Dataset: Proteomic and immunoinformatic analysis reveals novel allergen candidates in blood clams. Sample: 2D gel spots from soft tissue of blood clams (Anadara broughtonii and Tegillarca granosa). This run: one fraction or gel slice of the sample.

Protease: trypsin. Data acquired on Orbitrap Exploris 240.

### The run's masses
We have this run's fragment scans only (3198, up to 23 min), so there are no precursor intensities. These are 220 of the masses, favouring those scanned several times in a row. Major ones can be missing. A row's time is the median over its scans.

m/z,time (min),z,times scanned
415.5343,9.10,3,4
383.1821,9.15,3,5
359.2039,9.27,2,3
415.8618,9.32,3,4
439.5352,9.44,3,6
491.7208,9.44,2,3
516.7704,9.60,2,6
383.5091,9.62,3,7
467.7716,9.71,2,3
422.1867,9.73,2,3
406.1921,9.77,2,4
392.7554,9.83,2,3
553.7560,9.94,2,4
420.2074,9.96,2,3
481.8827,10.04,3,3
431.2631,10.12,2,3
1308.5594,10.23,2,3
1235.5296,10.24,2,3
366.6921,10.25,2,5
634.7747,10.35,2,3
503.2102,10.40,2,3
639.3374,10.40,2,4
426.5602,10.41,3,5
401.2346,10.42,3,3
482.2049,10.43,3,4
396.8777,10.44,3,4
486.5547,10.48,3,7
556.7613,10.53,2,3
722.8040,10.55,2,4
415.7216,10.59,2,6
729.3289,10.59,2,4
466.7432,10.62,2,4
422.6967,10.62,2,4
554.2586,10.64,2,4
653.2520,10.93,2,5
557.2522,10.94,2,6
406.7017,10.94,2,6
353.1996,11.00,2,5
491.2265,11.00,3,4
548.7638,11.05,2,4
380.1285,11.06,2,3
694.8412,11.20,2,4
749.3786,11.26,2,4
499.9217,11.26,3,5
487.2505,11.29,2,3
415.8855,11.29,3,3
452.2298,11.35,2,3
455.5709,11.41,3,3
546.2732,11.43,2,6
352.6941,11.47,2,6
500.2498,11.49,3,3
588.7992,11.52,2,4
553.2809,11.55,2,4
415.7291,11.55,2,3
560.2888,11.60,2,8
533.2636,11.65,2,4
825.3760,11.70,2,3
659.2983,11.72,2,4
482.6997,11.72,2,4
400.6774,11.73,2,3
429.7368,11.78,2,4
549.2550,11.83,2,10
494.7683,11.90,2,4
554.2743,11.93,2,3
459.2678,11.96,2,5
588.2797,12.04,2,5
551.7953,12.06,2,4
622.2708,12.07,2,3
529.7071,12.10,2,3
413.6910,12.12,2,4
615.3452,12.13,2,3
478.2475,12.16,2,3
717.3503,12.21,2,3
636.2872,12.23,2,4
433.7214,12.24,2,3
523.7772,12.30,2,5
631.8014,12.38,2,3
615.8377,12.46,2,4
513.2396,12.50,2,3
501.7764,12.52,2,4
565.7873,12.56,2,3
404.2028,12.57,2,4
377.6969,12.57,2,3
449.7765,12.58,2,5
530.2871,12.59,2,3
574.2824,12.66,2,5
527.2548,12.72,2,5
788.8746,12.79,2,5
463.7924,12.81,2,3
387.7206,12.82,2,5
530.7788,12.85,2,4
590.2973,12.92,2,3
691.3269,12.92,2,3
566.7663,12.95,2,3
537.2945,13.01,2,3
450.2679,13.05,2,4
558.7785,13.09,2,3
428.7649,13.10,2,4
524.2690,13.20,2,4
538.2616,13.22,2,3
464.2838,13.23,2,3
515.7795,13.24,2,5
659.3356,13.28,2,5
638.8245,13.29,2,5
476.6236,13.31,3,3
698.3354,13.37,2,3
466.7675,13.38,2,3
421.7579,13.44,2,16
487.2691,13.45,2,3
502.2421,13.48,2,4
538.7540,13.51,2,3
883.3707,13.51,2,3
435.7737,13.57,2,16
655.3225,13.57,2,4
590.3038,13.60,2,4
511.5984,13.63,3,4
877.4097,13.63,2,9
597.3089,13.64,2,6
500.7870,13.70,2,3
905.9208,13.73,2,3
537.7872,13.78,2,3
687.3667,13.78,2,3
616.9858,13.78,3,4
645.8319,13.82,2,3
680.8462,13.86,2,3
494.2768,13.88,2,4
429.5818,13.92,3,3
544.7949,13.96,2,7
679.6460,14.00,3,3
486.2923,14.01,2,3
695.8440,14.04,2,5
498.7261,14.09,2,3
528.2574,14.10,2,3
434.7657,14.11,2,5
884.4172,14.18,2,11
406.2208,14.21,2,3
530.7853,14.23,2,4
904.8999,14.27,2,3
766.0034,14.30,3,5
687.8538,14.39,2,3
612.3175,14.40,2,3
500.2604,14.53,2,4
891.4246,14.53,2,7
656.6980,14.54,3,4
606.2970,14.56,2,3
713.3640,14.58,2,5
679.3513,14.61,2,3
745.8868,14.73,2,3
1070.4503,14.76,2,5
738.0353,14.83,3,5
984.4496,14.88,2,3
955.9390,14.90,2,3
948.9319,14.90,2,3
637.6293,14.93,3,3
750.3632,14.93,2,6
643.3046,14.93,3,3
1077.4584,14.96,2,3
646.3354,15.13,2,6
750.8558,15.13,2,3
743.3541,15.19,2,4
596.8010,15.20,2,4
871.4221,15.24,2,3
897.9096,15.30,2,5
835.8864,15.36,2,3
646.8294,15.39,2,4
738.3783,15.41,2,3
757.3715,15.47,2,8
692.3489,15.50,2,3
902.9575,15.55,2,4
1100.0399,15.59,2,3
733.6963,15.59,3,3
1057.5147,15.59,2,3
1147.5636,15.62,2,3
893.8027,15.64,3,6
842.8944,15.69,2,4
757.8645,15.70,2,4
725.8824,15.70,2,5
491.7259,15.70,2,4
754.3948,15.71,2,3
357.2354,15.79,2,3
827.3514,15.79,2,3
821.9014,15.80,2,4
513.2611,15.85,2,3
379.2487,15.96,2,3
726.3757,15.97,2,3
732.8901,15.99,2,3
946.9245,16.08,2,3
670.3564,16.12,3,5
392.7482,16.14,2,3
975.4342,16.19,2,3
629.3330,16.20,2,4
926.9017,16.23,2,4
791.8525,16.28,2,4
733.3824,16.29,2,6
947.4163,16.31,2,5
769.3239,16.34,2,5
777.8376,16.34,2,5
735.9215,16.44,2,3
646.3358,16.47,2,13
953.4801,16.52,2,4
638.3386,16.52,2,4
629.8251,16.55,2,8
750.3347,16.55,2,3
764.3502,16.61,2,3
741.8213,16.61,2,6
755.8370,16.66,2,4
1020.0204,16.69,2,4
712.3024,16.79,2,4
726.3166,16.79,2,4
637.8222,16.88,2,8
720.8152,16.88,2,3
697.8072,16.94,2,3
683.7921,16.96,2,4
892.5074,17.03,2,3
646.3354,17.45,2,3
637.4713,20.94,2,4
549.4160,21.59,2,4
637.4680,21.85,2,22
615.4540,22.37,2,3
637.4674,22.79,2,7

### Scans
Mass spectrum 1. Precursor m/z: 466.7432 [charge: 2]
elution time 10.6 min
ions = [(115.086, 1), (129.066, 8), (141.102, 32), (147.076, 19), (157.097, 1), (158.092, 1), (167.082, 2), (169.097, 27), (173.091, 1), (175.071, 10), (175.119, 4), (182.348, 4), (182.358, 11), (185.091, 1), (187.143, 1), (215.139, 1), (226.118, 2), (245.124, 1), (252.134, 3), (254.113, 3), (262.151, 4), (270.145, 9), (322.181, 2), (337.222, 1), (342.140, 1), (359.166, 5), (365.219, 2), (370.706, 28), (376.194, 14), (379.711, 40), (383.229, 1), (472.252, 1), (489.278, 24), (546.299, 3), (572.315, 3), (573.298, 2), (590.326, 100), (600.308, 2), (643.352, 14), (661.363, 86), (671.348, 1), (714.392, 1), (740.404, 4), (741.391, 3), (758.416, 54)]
Matched peaks: 175.119 = y1+ | 262.151 = y2+ | 376.194 = y3+ | 489.278 = y4+ | 590.326 = y5+ | 661.363 = y6+ | 758.416 = y7+ | 379.711 = y7++ | 175.071 = b2+ | 158.092 = y1-NH3+ | 245.124 = y2-NH3+ | 359.166 = y3-NH3+ | 472.252 = y4-NH3+ | 572.315 = y5-H2O+ | 573.298 = y5-NH3+ | 643.352 = y6-H2O+ | 322.181 = y6-H2O++ | 740.404 = y7-H2O+ | 741.391 = y7-NH3+ | 370.706 = y7-H2O++ | 254.113 = b3-H2O+ | 147.076 = a2+ | 141.102 = internal PA-CO | 157.097 = internal SP-CO | 167.082 = internal SP-H2O | 169.097 = internal PA | 173.091 = internal AT | 185.091 = internal SP | 187.143 = internal TL-CO | 215.139 = internal TL | 252.134 = internal PAT-H2O | 270.145 = internal PAT | 383.229 = internal PATL
Plausible peptides:
#1 SSPATLNSR (confidence 99%)

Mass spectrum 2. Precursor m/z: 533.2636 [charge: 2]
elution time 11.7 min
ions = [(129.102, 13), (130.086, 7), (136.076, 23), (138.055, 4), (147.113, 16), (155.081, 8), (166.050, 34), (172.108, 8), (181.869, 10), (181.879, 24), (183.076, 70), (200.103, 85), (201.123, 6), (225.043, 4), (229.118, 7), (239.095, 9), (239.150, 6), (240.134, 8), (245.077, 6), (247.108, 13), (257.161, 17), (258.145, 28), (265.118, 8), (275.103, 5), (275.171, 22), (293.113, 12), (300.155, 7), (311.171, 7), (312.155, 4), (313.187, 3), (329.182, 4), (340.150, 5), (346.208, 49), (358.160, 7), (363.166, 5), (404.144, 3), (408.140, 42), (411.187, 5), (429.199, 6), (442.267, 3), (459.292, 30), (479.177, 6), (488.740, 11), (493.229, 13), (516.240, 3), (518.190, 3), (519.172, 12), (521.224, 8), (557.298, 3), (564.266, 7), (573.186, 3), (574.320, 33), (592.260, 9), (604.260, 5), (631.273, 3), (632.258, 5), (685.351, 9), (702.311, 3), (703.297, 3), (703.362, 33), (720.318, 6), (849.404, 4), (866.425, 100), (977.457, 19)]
Matched peaks: 147.113 = y1+ | 275.171 = y2+ | 346.208 = y3+ | 459.292 = y4+ | 574.320 = y5+ | 703.362 = y6+ | 866.425 = y7+ | 200.103 = b2+ | 363.166 = b3+ | 720.318 = b6+ | 129.102 = y1-H2O+ | 130.086 = y1-NH3+ | 257.161 = y2-H2O+ | 258.145 = y2-NH3+ | 329.182 = y3-NH3+ | 442.267 = y4-NH3+ | 557.298 = y5-NH3+ | 685.351 = y6-H2O+ | 849.404 = y7-NH3+ | 977.457 = y8-NH3+ | 488.740 = y8-H2O++ | 183.076 = b2-NH3+ | 702.311 = b6-H2O+ | 703.297 = b6-NH3+ | 172.108 = a2+ | 201.123 = internal DI-CO | 229.118 = internal DI | 245.077 = internal ED | 265.118 = internal YE-CO | 275.103 = internal YE-H2O | 293.113 = internal YE | 300.155 = internal DIA | 313.187 = internal IAQ | 340.150 = internal EDI-H2O | 358.160 = internal EDI | 408.140 = internal YED | 429.199 = internal EDIA | 521.224 = internal YEDI | 136.076 = immonium Y
Plausible peptides:
#1 AQYEDIAQK (confidence 99%)

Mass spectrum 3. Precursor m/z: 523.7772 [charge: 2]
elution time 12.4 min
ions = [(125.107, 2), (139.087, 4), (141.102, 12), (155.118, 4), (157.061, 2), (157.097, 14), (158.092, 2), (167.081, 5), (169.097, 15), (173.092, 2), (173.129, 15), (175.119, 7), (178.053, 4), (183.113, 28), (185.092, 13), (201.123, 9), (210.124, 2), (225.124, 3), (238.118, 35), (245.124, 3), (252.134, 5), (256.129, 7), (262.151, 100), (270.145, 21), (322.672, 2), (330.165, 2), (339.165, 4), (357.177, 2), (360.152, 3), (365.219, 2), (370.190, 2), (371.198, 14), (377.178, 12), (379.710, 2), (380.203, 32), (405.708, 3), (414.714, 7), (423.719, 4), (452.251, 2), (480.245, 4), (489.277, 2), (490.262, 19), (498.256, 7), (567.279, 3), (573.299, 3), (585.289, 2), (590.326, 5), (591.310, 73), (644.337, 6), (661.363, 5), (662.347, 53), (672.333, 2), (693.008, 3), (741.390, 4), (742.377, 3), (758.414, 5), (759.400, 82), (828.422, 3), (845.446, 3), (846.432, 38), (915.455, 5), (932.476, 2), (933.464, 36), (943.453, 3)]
Compared with scan 1, the neutral mass is about 114.07 Da heavier. Recurring here: that scan's y1+ and y2+. Moved by the same mass: scan 1's y3+ to 490.262 (y4+ here).
Matched peaks: 175.119 = y1+ | 262.151 = y2+ | 377.178 = y3+ | 490.262 = y4+ | 591.310 = y5+ | 662.347 = y6+ | 759.400 = y7+ | 380.203 = y7++ | 846.432 = y8+ | 423.719 = y8++ | 933.464 = y9+ | 201.123 = b2+ | 158.092 = y1-NH3+ | 245.124 = y2-NH3+ | 360.152 = y3-NH3+ | 573.299 = y5-H2O+ | 644.337 = y6-H2O+ | 322.672 = y6-H2O++ | 741.390 = y7-H2O+ | 742.377 = y7-NH3+ | 371.198 = y7-H2O++ | 828.422 = y8-H2O+ | 414.714 = y8-H2O++ | 915.455 = y9-H2O+ | 183.113 = b2-H2O+ | 270.145 = b3-H2O+ | 173.129 = a2+ | 141.102 = internal PA-CO | 157.097 = internal SP-CO | 167.081 = internal SP-H2O | 169.097 = internal PA | 173.092 = internal AT | 185.092 = internal SP | 238.118 = internal SPA-H2O | 256.129 = internal SPA | 330.165 = internal TLN[Deamidated] | 357.177 = internal SPAT | 498.256 = internal PATLN[Deamidated] | 585.289 = internal PATLN[Deamidated]S
Plausible peptides:
#1 LSSPATLN[Deamidated]SR (confidence 99%)

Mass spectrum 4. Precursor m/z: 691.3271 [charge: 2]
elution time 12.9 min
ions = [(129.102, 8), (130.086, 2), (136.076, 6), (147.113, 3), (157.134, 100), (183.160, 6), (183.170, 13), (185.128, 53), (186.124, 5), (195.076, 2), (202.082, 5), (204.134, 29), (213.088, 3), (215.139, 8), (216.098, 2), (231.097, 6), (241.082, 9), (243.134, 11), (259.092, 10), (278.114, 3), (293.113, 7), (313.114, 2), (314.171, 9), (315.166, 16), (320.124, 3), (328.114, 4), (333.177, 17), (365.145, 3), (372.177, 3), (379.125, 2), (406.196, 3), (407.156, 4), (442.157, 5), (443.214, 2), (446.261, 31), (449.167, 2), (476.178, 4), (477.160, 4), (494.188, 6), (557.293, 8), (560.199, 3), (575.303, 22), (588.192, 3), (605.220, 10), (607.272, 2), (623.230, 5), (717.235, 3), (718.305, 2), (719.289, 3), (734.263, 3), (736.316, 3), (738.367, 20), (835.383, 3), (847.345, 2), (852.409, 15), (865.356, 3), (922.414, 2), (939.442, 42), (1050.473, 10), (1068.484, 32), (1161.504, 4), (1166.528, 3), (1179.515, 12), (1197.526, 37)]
Matched peaks: 147.113 = y1+ | 204.134 = y2+ | 333.177 = y3+ | 446.261 = y4+ | 575.303 = y5+ | 738.367 = y6+ | 852.409 = y7+ | 939.442 = y8+ | 1068.484 = y9+ | 1197.526 = y10+ | 185.128 = b2+ | 314.171 = b3+ | 443.214 = b4+ | 129.102 = y1-H2O+ | 130.086 = y1-NH3+ | 186.124 = y2-H2O+ | 315.166 = y3-H2O+ | 557.293 = y5-H2O+ | 835.383 = y7-NH3+ | 922.414 = y8-NH3+ | 1050.473 = y9-H2O+ | 1179.515 = y10-H2O+ | 1161.504 = b10-NH3+ | 157.134 = a2+ | 202.082 = internal SN | 215.139 = internal LE-CO | 231.097 = internal EE-CO | 241.082 = internal EE-H2O | 243.134 = internal LE | 259.092 = internal EE | 278.114 = internal NY | 293.113 = internal YE | 365.145 = internal SNY | 372.177 = internal LEE | 406.196 = internal YEL | 407.156 = internal NYE | 494.188 = internal ESNY | 136.076 = immonium Y
Plausible peptides:
#1 ALEESNYELEGK (confidence 99%)

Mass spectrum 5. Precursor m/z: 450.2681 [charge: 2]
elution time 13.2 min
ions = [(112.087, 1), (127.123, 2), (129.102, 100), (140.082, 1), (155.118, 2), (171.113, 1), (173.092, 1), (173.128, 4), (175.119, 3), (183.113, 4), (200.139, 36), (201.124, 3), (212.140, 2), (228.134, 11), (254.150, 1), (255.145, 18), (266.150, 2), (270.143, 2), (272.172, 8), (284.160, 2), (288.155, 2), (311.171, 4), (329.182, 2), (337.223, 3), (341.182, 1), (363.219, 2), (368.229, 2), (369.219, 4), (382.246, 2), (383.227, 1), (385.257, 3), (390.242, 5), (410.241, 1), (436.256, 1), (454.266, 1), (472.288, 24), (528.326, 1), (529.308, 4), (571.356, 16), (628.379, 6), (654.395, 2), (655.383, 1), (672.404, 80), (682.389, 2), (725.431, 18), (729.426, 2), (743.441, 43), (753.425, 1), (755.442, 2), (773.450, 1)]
Matched peaks: 175.119 = y1+ | 272.172 = y2+ | 385.257 = y3+ | 472.288 = y4+ | 571.356 = y5+ | 672.404 = y6+ | 743.441 = y7+ | 228.134 = b2+ | 329.182 = b3+ | 255.145 = y2-NH3+ | 368.229 = y3-NH3+ | 654.395 = y6-H2O+ | 655.383 = y6-NH3+ | 363.219 = y7-H2O++ | 311.171 = b3-H2O+ | 410.241 = b4-H2O+ | 129.102 = a1+ | 200.139 = a2+ | 173.092 = internal AT | 173.128 = internal TV-CO | 183.113 = internal TV-H2O | 201.124 = internal TV | 270.143 = internal TVS-H2O | 288.155 = internal TVS | 112.087 = immonium R-NH3
Plausible peptides:
#1 [Carbamidomethyl]-VATVSLPR (confidence 70%)

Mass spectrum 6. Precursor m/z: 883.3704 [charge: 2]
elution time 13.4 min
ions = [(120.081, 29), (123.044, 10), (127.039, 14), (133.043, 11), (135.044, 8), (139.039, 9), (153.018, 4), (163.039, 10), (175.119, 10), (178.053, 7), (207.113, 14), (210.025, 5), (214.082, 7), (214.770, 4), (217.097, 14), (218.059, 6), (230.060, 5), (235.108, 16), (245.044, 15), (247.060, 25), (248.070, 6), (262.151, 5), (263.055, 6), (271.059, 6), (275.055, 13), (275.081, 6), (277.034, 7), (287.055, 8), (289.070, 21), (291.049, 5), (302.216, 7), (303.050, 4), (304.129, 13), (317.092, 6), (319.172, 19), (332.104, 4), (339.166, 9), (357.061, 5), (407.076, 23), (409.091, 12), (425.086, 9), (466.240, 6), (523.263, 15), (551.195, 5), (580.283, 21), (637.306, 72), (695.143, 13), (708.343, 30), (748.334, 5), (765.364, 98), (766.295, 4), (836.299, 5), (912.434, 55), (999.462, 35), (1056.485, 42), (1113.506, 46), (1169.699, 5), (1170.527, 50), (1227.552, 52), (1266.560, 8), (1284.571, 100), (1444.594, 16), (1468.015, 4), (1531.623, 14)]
Matched peaks: 175.119 = y1+ | 262.151 = y2+ | 319.172 = y3+ | 466.240 = y4+ | 523.263 = y5+ | 580.283 = y6+ | 637.306 = y7+ | 708.343 = y8+ | 765.364 = y9+ | 912.434 = y10+ | 999.462 = y11+ | 1056.485 = y12+ | 1113.506 = y13+ | 1170.527 = y14+ | 1227.552 = y15+ | 1284.571 = y16+ | 1444.594 = y17+ | 1531.623 = y18+ | 235.108 = b2+ | 748.334 = y9-NH3+ | 1266.560 = y16-H2O+ | 217.097 = b2-H2O+ | 304.129 = b3-H2O+ | 836.299 = b10-H2O+ | 207.113 = a2+ | 218.059 = internal C[Carbamidomethyl]G | 230.060 = internal SC[Carbamidomethyl]-H2O | 248.070 = internal SC[Carbamidomethyl] | 275.081 = internal C[Carbamidomethyl]GG | 332.104 = internal C[Carbamidomethyl]GGG | 120.081 = immonium F | 133.043 = immonium C(cam)
Plausible peptides:
#1 FSSC[Carbamidomethyl]GGGGGSFGAGGGFGSR (confidence 99%)

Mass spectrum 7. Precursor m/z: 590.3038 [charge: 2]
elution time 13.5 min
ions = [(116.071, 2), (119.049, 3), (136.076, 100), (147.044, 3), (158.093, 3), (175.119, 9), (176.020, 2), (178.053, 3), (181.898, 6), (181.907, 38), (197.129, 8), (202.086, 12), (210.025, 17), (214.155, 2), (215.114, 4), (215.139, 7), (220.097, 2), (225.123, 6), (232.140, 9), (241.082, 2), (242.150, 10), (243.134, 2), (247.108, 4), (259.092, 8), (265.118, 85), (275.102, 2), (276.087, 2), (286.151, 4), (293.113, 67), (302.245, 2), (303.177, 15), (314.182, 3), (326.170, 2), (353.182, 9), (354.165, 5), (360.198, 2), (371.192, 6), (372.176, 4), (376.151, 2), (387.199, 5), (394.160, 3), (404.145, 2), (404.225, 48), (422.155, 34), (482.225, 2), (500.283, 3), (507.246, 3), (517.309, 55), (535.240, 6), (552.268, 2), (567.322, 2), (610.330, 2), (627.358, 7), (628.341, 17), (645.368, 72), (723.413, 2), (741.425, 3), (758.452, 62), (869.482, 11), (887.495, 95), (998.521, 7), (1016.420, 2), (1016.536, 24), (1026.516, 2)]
Matched peaks: 175.119 = y1+ | 232.140 = y2+ | 303.177 = y3+ | 404.225 = y4+ | 517.309 = y5+ | 645.368 = y6+ | 758.452 = y7+ | 887.495 = y8+ | 1016.536 = y9+ | 293.113 = b2+ | 422.155 = b3+ | 535.240 = b4+ | 158.093 = y1-NH3+ | 215.114 = y2-NH3+ | 286.151 = y3-NH3+ | 387.199 = y4-NH3+ | 500.283 = y5-NH3+ | 627.358 = y6-H2O+ | 628.341 = y6-NH3+ | 314.182 = y6-H2O++ | 741.425 = y7-NH3+ | 869.482 = y8-H2O+ | 998.521 = y9-H2O+ | 275.102 = b2-H2O+ | 404.145 = b3-H2O+ | 265.118 = a2+ | 394.160 = a3+ | 507.246 = a4+ | 197.129 = internal IT-H2O | 214.155 = internal LQ-CO | 215.139 = internal IT | 225.123 = internal EL-H2O | 241.082 = internal EE-H2O | 242.150 = internal LQ | 243.134 = internal EL | 259.092 = internal EE | 353.182 = internal ELQ-H2O | 354.165 = internal EEL-H2O | 371.192 = internal ELQ | 372.176 = internal EEL | 136.076 = immonium Y
Plausible peptides:
#1 YEELQITAGR (confidence 99%)

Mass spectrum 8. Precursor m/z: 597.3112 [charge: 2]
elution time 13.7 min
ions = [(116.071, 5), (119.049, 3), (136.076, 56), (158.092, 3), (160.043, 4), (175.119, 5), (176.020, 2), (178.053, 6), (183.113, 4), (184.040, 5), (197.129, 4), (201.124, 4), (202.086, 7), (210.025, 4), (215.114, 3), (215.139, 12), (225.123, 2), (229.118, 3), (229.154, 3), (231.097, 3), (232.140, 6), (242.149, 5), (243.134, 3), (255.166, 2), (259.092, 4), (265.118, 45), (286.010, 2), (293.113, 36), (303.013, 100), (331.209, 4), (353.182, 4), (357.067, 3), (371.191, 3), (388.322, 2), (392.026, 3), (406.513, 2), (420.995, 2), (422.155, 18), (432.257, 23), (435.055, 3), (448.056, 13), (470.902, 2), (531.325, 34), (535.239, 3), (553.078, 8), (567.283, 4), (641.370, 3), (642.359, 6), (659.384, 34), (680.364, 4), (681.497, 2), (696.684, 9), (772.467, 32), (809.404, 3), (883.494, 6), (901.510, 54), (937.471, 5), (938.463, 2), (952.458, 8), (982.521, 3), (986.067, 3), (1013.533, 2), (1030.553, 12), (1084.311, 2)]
Matched peaks: 175.119 = y1+ | 232.140 = y2+ | 331.209 = y3+ | 432.257 = y4+ | 531.325 = y5+ | 659.384 = y6+ | 772.467 = y7+ | 901.510 = y8+ | 1030.553 = y9+ | 293.113 = b2+ | 422.155 = b3+ | 535.239 = b4+ | 158.092 = y1-NH3+ | 215.114 = y2-NH3+ | 641.370 = y6-H2O+ | 642.359 = y6-NH3+ | 883.494 = y8-H2O+ | 1013.533 = y9-NH3+ | 265.118 = a2+ | 183.113 = internal VT-H2O | 201.124 = internal VT | 215.139 = internal EL-CO | 225.123 = internal EL-H2O | 231.097 = internal EE-CO | 242.149 = internal LQ | 243.134 = internal EL | 259.092 = internal EE | 353.182 = internal ELQ-H2O | 371.191 = internal ELQ | 136.076 = immonium Y
Plausible peptides:
#1 YEELQVTVGR (confidence 99%)

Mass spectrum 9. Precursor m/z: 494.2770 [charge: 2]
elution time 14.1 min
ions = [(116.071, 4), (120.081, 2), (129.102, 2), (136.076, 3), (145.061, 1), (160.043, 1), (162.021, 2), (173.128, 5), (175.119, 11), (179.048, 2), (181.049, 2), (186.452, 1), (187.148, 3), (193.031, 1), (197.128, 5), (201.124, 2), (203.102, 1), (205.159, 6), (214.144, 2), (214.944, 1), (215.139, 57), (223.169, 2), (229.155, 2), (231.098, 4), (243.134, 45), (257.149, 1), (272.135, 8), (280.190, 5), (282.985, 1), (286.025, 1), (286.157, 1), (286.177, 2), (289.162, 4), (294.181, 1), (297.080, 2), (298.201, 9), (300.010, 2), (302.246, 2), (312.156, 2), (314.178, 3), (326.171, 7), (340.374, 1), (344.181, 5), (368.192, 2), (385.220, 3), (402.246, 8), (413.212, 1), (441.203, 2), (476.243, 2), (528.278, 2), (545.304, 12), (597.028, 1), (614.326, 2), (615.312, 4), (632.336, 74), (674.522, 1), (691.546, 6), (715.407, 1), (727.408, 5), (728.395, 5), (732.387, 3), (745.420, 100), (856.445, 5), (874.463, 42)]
Matched peaks: 175.119 = y1+ | 289.162 = y2+ | 402.246 = y3+ | 545.304 = y4+ | 632.336 = y5+ | 745.420 = y6+ | 874.463 = y7+ | 243.134 = b2+ | 272.135 = y2-NH3+ | 385.220 = y3-NH3+ | 528.278 = y4-NH3+ | 614.326 = y5-H2O+ | 615.312 = y5-NH3+ | 727.408 = y6-H2O+ | 728.395 = y6-NH3+ | 856.445 = y7-H2O+ | 215.139 = a2+ | 173.128 = internal IS-CO | 201.124 = internal IS | 203.102 = internal SE[Methyl]-CO | 229.155 = internal E[Methyl]L-CO | 231.098 = internal SE[Methyl] | 257.149 = internal E[Methyl]L | 326.171 = internal ISE[Methyl]-H2O | 344.181 = internal ISE[Methyl]
Plausible peptides:
#1 IEISE[Methyl]LNR (confidence 90%)

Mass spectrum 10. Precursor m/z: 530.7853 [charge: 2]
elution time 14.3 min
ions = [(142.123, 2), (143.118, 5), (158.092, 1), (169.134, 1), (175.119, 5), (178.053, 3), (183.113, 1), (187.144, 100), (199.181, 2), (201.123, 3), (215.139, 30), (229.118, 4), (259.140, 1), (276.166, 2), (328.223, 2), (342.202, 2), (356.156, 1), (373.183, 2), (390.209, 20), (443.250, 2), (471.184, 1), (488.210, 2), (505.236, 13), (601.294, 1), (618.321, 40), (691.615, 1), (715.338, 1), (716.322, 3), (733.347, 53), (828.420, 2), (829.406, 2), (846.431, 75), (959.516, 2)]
Matched peaks: 175.119 = y1+ | 276.166 = y2+ | 390.209 = y3+ | 505.236 = y4+ | 618.321 = y5+ | 733.347 = y6+ | 846.431 = y7+ | 959.516 = y8+ | 215.139 = b2+ | 328.223 = b3+ | 443.250 = b4+ | 158.092 = y1-NH3+ | 259.140 = y2-NH3+ | 373.183 = y3-NH3+ | 488.210 = y4-NH3+ | 601.294 = y5-NH3+ | 715.338 = y6-H2O+ | 716.322 = y6-NH3+ | 828.420 = y7-H2O+ | 829.406 = y7-NH3+ | 187.144 = a2+ | 201.123 = internal LD-CO | 229.118 = internal LD | 342.202 = internal LLD
Plausible peptides:
#1 TLLDIDNTR (confidence 99%)

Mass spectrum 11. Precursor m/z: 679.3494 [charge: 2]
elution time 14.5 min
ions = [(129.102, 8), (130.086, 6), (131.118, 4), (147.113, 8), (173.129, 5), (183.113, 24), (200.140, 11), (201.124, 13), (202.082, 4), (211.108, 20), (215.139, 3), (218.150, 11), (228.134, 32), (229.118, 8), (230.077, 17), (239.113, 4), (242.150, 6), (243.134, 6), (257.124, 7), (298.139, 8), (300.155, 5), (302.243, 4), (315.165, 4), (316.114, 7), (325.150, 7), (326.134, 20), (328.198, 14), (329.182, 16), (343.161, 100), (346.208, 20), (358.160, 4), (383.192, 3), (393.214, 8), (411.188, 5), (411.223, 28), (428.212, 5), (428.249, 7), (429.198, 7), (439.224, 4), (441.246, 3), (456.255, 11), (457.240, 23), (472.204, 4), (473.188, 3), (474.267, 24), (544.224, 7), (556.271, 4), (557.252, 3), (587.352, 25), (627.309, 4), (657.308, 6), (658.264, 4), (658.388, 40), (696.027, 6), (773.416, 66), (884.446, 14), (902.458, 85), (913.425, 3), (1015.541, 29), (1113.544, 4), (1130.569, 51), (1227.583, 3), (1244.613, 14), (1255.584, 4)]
Matched peaks: 147.113 = y1+ | 218.150 = y2+ | 346.208 = y3+ | 474.267 = y4+ | 587.352 = y5+ | 658.388 = y6+ | 773.416 = y7+ | 902.458 = y8+ | 1015.541 = y9+ | 1130.569 = y10+ | 1244.613 = y11+ | 228.134 = b2+ | 343.161 = b3+ | 129.102 = y1-H2O+ | 130.086 = y1-NH3+ | 201.124 = y2-NH3+ | 328.198 = y3-H2O+ | 329.182 = y3-NH3+ | 456.255 = y4-H2O+ | 457.240 = y4-NH3+ | 1113.544 = y10-NH3+ | 1227.583 = y11-NH3+ | 211.108 = b2-NH3+ | 325.150 = b3-H2O+ | 326.134 = b3-NH3+ | 439.224 = b4-NH3+ | 200.140 = a2+ | 315.165 = a3+ | 202.082 = internal ND-CO | 215.139 = internal LE-CO | 229.118 = internal DL | 230.077 = internal ND | 242.150 = internal LQ | 243.134 = internal LE | 257.124 = internal QQ | 300.155 = internal DAL | 316.114 = internal EDA | 358.160 = internal DLE | 428.212 = internal DALQ | 429.198 = internal LEDA | 441.246 = internal ALQQ | 472.204 = internal NDLE | 473.188 = internal DLED
Plausible peptides:
#1 LNDLEDALQQAK (confidence 99%)

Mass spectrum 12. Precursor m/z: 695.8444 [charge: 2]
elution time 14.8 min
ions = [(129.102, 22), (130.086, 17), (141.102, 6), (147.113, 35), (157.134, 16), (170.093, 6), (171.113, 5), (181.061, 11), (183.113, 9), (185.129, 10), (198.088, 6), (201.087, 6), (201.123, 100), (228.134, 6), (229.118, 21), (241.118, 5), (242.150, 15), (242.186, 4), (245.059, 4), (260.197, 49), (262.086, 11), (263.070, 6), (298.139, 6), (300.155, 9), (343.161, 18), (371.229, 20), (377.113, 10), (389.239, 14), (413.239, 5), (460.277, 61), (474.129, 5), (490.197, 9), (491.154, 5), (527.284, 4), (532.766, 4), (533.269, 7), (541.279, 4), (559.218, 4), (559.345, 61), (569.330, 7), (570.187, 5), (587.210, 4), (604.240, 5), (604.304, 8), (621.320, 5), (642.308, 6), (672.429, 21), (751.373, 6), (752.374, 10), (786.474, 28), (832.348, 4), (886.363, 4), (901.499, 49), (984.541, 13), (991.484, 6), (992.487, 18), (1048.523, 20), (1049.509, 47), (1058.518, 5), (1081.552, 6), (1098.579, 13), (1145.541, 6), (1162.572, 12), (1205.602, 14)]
Matched peaks: 147.113 = y1+ | 260.197 = y2+ | 389.239 = y3+ | 460.277 = y4+ | 559.345 = y5+ | 672.429 = y6+ | 786.474 = y7+ | 901.499 = y8+ | 1162.572 = y10+ | 229.118 = b2+ | 343.161 = b3+ | 490.197 = b4+ | 832.348 = b7+ | 129.102 = y1-H2O+ | 130.086 = y1-NH3+ | 242.186 = y2-H2O+ | 371.229 = y3-H2O+ | 984.541 = y9-CH4SO+ | 1098.579 = y10-CH4SO+ | 1145.541 = y10-NH3+ | 587.210 = b5-H2O+ | 201.123 = a2+ | 171.113 = internal VA | 201.087 = internal AE | 228.134 = internal LN | 262.086 = internal NM[Oxidation] | 263.070 = internal M[Oxidation]D | 300.155 = internal VAE | 377.113 = internal NM[Oxidation]D | 413.239 = internal IVAE | 491.154 = internal NM[Oxidation]DN
Plausible peptides:
#1 DLNM[Oxidation]DNIVAEIK (confidence 99%)

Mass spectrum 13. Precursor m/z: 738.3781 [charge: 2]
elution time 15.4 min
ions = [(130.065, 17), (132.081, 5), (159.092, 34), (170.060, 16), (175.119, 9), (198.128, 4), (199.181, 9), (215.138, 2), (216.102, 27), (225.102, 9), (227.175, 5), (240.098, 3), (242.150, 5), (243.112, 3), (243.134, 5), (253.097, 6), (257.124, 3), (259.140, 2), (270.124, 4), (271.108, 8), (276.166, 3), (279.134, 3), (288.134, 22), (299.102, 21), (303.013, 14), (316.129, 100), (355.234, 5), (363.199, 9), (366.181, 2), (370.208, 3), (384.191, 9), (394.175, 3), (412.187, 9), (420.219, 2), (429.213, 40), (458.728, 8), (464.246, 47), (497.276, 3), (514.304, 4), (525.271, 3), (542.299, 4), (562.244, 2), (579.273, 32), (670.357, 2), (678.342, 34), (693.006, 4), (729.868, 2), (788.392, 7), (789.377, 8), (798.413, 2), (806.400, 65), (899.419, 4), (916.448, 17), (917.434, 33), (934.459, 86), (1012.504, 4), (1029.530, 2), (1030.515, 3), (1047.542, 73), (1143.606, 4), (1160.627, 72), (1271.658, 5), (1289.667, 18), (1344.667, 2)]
Matched peaks: 175.119 = y1+ | 276.166 = y2+ | 363.199 = y3+ | 464.246 = y4+ | 579.273 = y5+ | 678.342 = y6+ | 806.400 = y7+ | 934.459 = y8+ | 1047.542 = y9+ | 1160.627 = y10+ | 1289.667 = y11+ | 316.129 = b2+ | 429.213 = b3+ | 542.299 = b4+ | 670.357 = b5+ | 798.413 = b6+ | 1012.504 = b8+ | 259.140 = y2-NH3+ | 562.244 = y5-NH3+ | 788.392 = y7-H2O+ | 789.377 = y7-NH3+ | 916.448 = y8-H2O+ | 917.434 = y8-NH3+ | 458.728 = y8-H2O++ | 1029.530 = y9-H2O+ | 1030.515 = y9-NH3+ | 1143.606 = y10-NH3+ | 1271.658 = y11-H2O+ | 288.134 = a2+ | 514.304 = a4+ | 729.868 = precursor-NH3++ | 199.181 = internal LL-CO | 215.138 = internal EL-CO | 227.175 = internal LL | 242.150 = internal LQ | 243.134 = internal EL | 257.124 = internal QQ | 355.234 = internal LLQ | 370.208 = internal LQQ | 159.092 = immonium W
Plausible peptides:
#1 WELLQQVDTSTR (confidence 99%)

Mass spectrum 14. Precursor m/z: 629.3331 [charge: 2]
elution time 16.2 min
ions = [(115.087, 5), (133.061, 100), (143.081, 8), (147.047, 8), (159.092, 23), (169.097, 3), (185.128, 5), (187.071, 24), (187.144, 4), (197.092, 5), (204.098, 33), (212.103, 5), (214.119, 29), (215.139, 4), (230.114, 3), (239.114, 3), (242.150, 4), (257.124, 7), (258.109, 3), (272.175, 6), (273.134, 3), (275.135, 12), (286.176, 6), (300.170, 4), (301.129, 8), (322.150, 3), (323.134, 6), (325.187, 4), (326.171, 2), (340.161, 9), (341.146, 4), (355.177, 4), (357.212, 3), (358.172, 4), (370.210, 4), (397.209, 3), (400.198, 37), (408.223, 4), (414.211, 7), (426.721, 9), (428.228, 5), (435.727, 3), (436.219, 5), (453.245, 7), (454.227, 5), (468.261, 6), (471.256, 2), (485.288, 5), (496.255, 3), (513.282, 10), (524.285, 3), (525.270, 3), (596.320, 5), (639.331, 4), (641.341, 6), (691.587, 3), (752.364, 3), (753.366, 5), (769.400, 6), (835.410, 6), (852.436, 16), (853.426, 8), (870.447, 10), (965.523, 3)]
Matched peaks: 133.061 = y1+ | 204.098 = y2+ | 275.135 = y3+ | 214.119 = b2+ | 400.198 = b3+ | 513.282 = b4+ | 641.341 = b5+ | 769.400 = b6+ | 870.447 = b7+ | 187.071 = y2-NH3+ | 257.124 = y3-H2O+ | 258.109 = y3-NH3+ | 370.210 = y4-H2O+ | 471.256 = y5-H2O+ | 197.092 = b2-NH3+ | 496.255 = b4-NH3+ | 852.436 = b7-H2O+ | 853.426 = b7-NH3+ | 965.523 = b8-H2O+ | 485.288 = a4+ | 115.087 = internal AA-CO | 143.081 = internal AA | 185.128 = internal IA | 187.144 = internal TI-CO | 212.103 = internal QT-H2O | 215.139 = internal TI | 230.114 = internal QT | 242.150 = internal IQ | 272.175 = internal WI-CO | 273.134 = internal NW-CO | 286.176 = internal TIA | 300.170 = internal WI | 301.129 = internal NW | 340.161 = internal QQT-H2O | 357.212 = internal TIAA | 358.172 = internal QQT | 414.211 = internal NWI | 428.228 = internal WIQ | 159.092 = immonium W
Plausible peptides:
#1 VNWIQQTIAAN (confidence 99%)

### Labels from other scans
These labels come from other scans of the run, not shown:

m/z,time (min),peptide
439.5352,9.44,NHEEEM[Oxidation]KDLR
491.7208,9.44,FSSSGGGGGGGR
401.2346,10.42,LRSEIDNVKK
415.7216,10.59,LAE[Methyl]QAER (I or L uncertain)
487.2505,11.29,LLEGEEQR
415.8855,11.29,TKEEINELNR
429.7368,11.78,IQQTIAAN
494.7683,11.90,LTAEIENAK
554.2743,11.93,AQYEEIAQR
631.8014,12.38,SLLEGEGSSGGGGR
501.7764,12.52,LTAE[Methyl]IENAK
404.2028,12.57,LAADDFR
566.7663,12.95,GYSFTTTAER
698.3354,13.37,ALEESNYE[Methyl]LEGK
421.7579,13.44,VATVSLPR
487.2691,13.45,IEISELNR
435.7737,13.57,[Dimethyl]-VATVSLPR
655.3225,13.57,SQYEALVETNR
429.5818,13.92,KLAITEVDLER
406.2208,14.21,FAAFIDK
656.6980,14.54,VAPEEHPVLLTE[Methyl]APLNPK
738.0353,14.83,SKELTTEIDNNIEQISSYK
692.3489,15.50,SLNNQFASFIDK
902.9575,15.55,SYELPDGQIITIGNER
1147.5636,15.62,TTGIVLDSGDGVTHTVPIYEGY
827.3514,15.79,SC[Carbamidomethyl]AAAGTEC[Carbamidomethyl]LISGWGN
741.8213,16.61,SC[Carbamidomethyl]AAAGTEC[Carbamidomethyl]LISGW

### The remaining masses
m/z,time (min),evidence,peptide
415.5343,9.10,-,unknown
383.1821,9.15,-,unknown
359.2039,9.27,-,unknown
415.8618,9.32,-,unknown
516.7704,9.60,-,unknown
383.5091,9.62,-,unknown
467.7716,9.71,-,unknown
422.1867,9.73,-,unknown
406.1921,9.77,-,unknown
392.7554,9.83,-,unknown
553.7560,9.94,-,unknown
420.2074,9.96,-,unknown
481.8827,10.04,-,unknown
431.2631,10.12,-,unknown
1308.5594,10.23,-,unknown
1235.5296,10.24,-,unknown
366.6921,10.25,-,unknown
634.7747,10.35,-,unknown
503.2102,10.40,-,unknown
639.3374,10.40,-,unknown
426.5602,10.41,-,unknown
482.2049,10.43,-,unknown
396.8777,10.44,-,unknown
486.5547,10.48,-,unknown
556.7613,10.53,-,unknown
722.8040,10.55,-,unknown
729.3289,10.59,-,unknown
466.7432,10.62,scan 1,SSPATLNSR
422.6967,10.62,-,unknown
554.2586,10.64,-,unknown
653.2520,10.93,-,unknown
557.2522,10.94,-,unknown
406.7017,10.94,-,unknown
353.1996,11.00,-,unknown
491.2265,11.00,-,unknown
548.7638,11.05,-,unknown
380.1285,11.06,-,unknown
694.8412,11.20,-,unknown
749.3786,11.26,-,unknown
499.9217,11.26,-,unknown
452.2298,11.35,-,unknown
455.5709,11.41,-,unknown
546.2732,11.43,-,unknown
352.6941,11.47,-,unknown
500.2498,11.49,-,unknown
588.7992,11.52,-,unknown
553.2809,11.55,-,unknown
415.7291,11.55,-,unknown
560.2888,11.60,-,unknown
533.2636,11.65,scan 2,AQYEDIAQK
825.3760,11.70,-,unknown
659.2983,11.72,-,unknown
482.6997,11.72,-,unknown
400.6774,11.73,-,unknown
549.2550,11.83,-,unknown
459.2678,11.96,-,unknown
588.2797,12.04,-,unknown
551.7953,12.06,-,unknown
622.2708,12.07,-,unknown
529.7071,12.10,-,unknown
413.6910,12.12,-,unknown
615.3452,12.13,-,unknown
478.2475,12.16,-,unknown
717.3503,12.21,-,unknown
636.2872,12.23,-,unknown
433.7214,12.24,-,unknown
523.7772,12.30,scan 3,LSSPATLN[Deamidated]SR
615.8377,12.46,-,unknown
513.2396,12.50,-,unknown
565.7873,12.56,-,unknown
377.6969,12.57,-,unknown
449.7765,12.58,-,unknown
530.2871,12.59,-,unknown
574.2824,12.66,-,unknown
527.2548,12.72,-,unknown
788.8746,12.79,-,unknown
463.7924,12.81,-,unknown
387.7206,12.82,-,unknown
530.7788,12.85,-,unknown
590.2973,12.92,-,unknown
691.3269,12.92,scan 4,ALEESNYELEGK
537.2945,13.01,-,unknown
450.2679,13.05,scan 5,[Carbamidomethyl]-VATVSLPR (uncertain)
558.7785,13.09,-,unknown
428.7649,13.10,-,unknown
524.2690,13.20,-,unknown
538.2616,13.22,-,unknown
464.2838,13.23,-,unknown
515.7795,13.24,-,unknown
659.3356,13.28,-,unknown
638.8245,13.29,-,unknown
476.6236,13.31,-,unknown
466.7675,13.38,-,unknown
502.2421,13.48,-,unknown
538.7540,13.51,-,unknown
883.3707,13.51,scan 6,FSSC[Carbamidomethyl]GGGGGSFGAGGGFGSR
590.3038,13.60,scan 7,YEELQITAGR
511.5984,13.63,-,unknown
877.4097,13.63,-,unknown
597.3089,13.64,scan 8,YEELQVTVGR
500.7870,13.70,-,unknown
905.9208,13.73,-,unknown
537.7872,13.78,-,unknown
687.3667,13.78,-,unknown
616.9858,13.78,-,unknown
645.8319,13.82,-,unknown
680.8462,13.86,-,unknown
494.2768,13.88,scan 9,IEISE[Methyl]LNR
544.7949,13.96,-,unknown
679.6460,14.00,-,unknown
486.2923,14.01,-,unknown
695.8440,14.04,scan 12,DLNM[Oxidation]DNIVAEIK
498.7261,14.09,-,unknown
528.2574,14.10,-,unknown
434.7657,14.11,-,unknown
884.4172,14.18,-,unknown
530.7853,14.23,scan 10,TLLDIDNTR
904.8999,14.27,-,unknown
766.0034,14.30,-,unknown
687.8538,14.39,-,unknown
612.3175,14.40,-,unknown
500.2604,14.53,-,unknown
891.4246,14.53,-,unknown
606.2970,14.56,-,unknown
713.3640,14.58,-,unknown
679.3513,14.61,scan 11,LNDLEDALQQAK
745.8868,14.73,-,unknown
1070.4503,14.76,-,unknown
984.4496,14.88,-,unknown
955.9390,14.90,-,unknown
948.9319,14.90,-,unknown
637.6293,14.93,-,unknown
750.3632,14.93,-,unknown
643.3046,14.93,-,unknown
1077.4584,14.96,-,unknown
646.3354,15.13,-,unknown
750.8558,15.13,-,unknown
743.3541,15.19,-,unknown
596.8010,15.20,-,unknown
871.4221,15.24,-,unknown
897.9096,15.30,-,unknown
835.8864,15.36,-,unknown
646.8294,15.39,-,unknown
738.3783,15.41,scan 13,WELLQQVDTSTR
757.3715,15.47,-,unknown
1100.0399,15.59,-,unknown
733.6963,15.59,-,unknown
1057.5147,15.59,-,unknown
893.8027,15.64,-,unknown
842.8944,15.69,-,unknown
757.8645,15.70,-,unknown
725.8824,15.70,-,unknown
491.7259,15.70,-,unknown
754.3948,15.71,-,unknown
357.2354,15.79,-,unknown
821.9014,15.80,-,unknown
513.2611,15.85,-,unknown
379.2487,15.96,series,"probably an ethoxylated polymer, one of a series with steps of C2H4O"
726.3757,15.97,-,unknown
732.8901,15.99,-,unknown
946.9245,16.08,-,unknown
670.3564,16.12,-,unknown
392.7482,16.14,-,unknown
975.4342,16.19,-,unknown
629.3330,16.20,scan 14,VNWIQQTIAAN
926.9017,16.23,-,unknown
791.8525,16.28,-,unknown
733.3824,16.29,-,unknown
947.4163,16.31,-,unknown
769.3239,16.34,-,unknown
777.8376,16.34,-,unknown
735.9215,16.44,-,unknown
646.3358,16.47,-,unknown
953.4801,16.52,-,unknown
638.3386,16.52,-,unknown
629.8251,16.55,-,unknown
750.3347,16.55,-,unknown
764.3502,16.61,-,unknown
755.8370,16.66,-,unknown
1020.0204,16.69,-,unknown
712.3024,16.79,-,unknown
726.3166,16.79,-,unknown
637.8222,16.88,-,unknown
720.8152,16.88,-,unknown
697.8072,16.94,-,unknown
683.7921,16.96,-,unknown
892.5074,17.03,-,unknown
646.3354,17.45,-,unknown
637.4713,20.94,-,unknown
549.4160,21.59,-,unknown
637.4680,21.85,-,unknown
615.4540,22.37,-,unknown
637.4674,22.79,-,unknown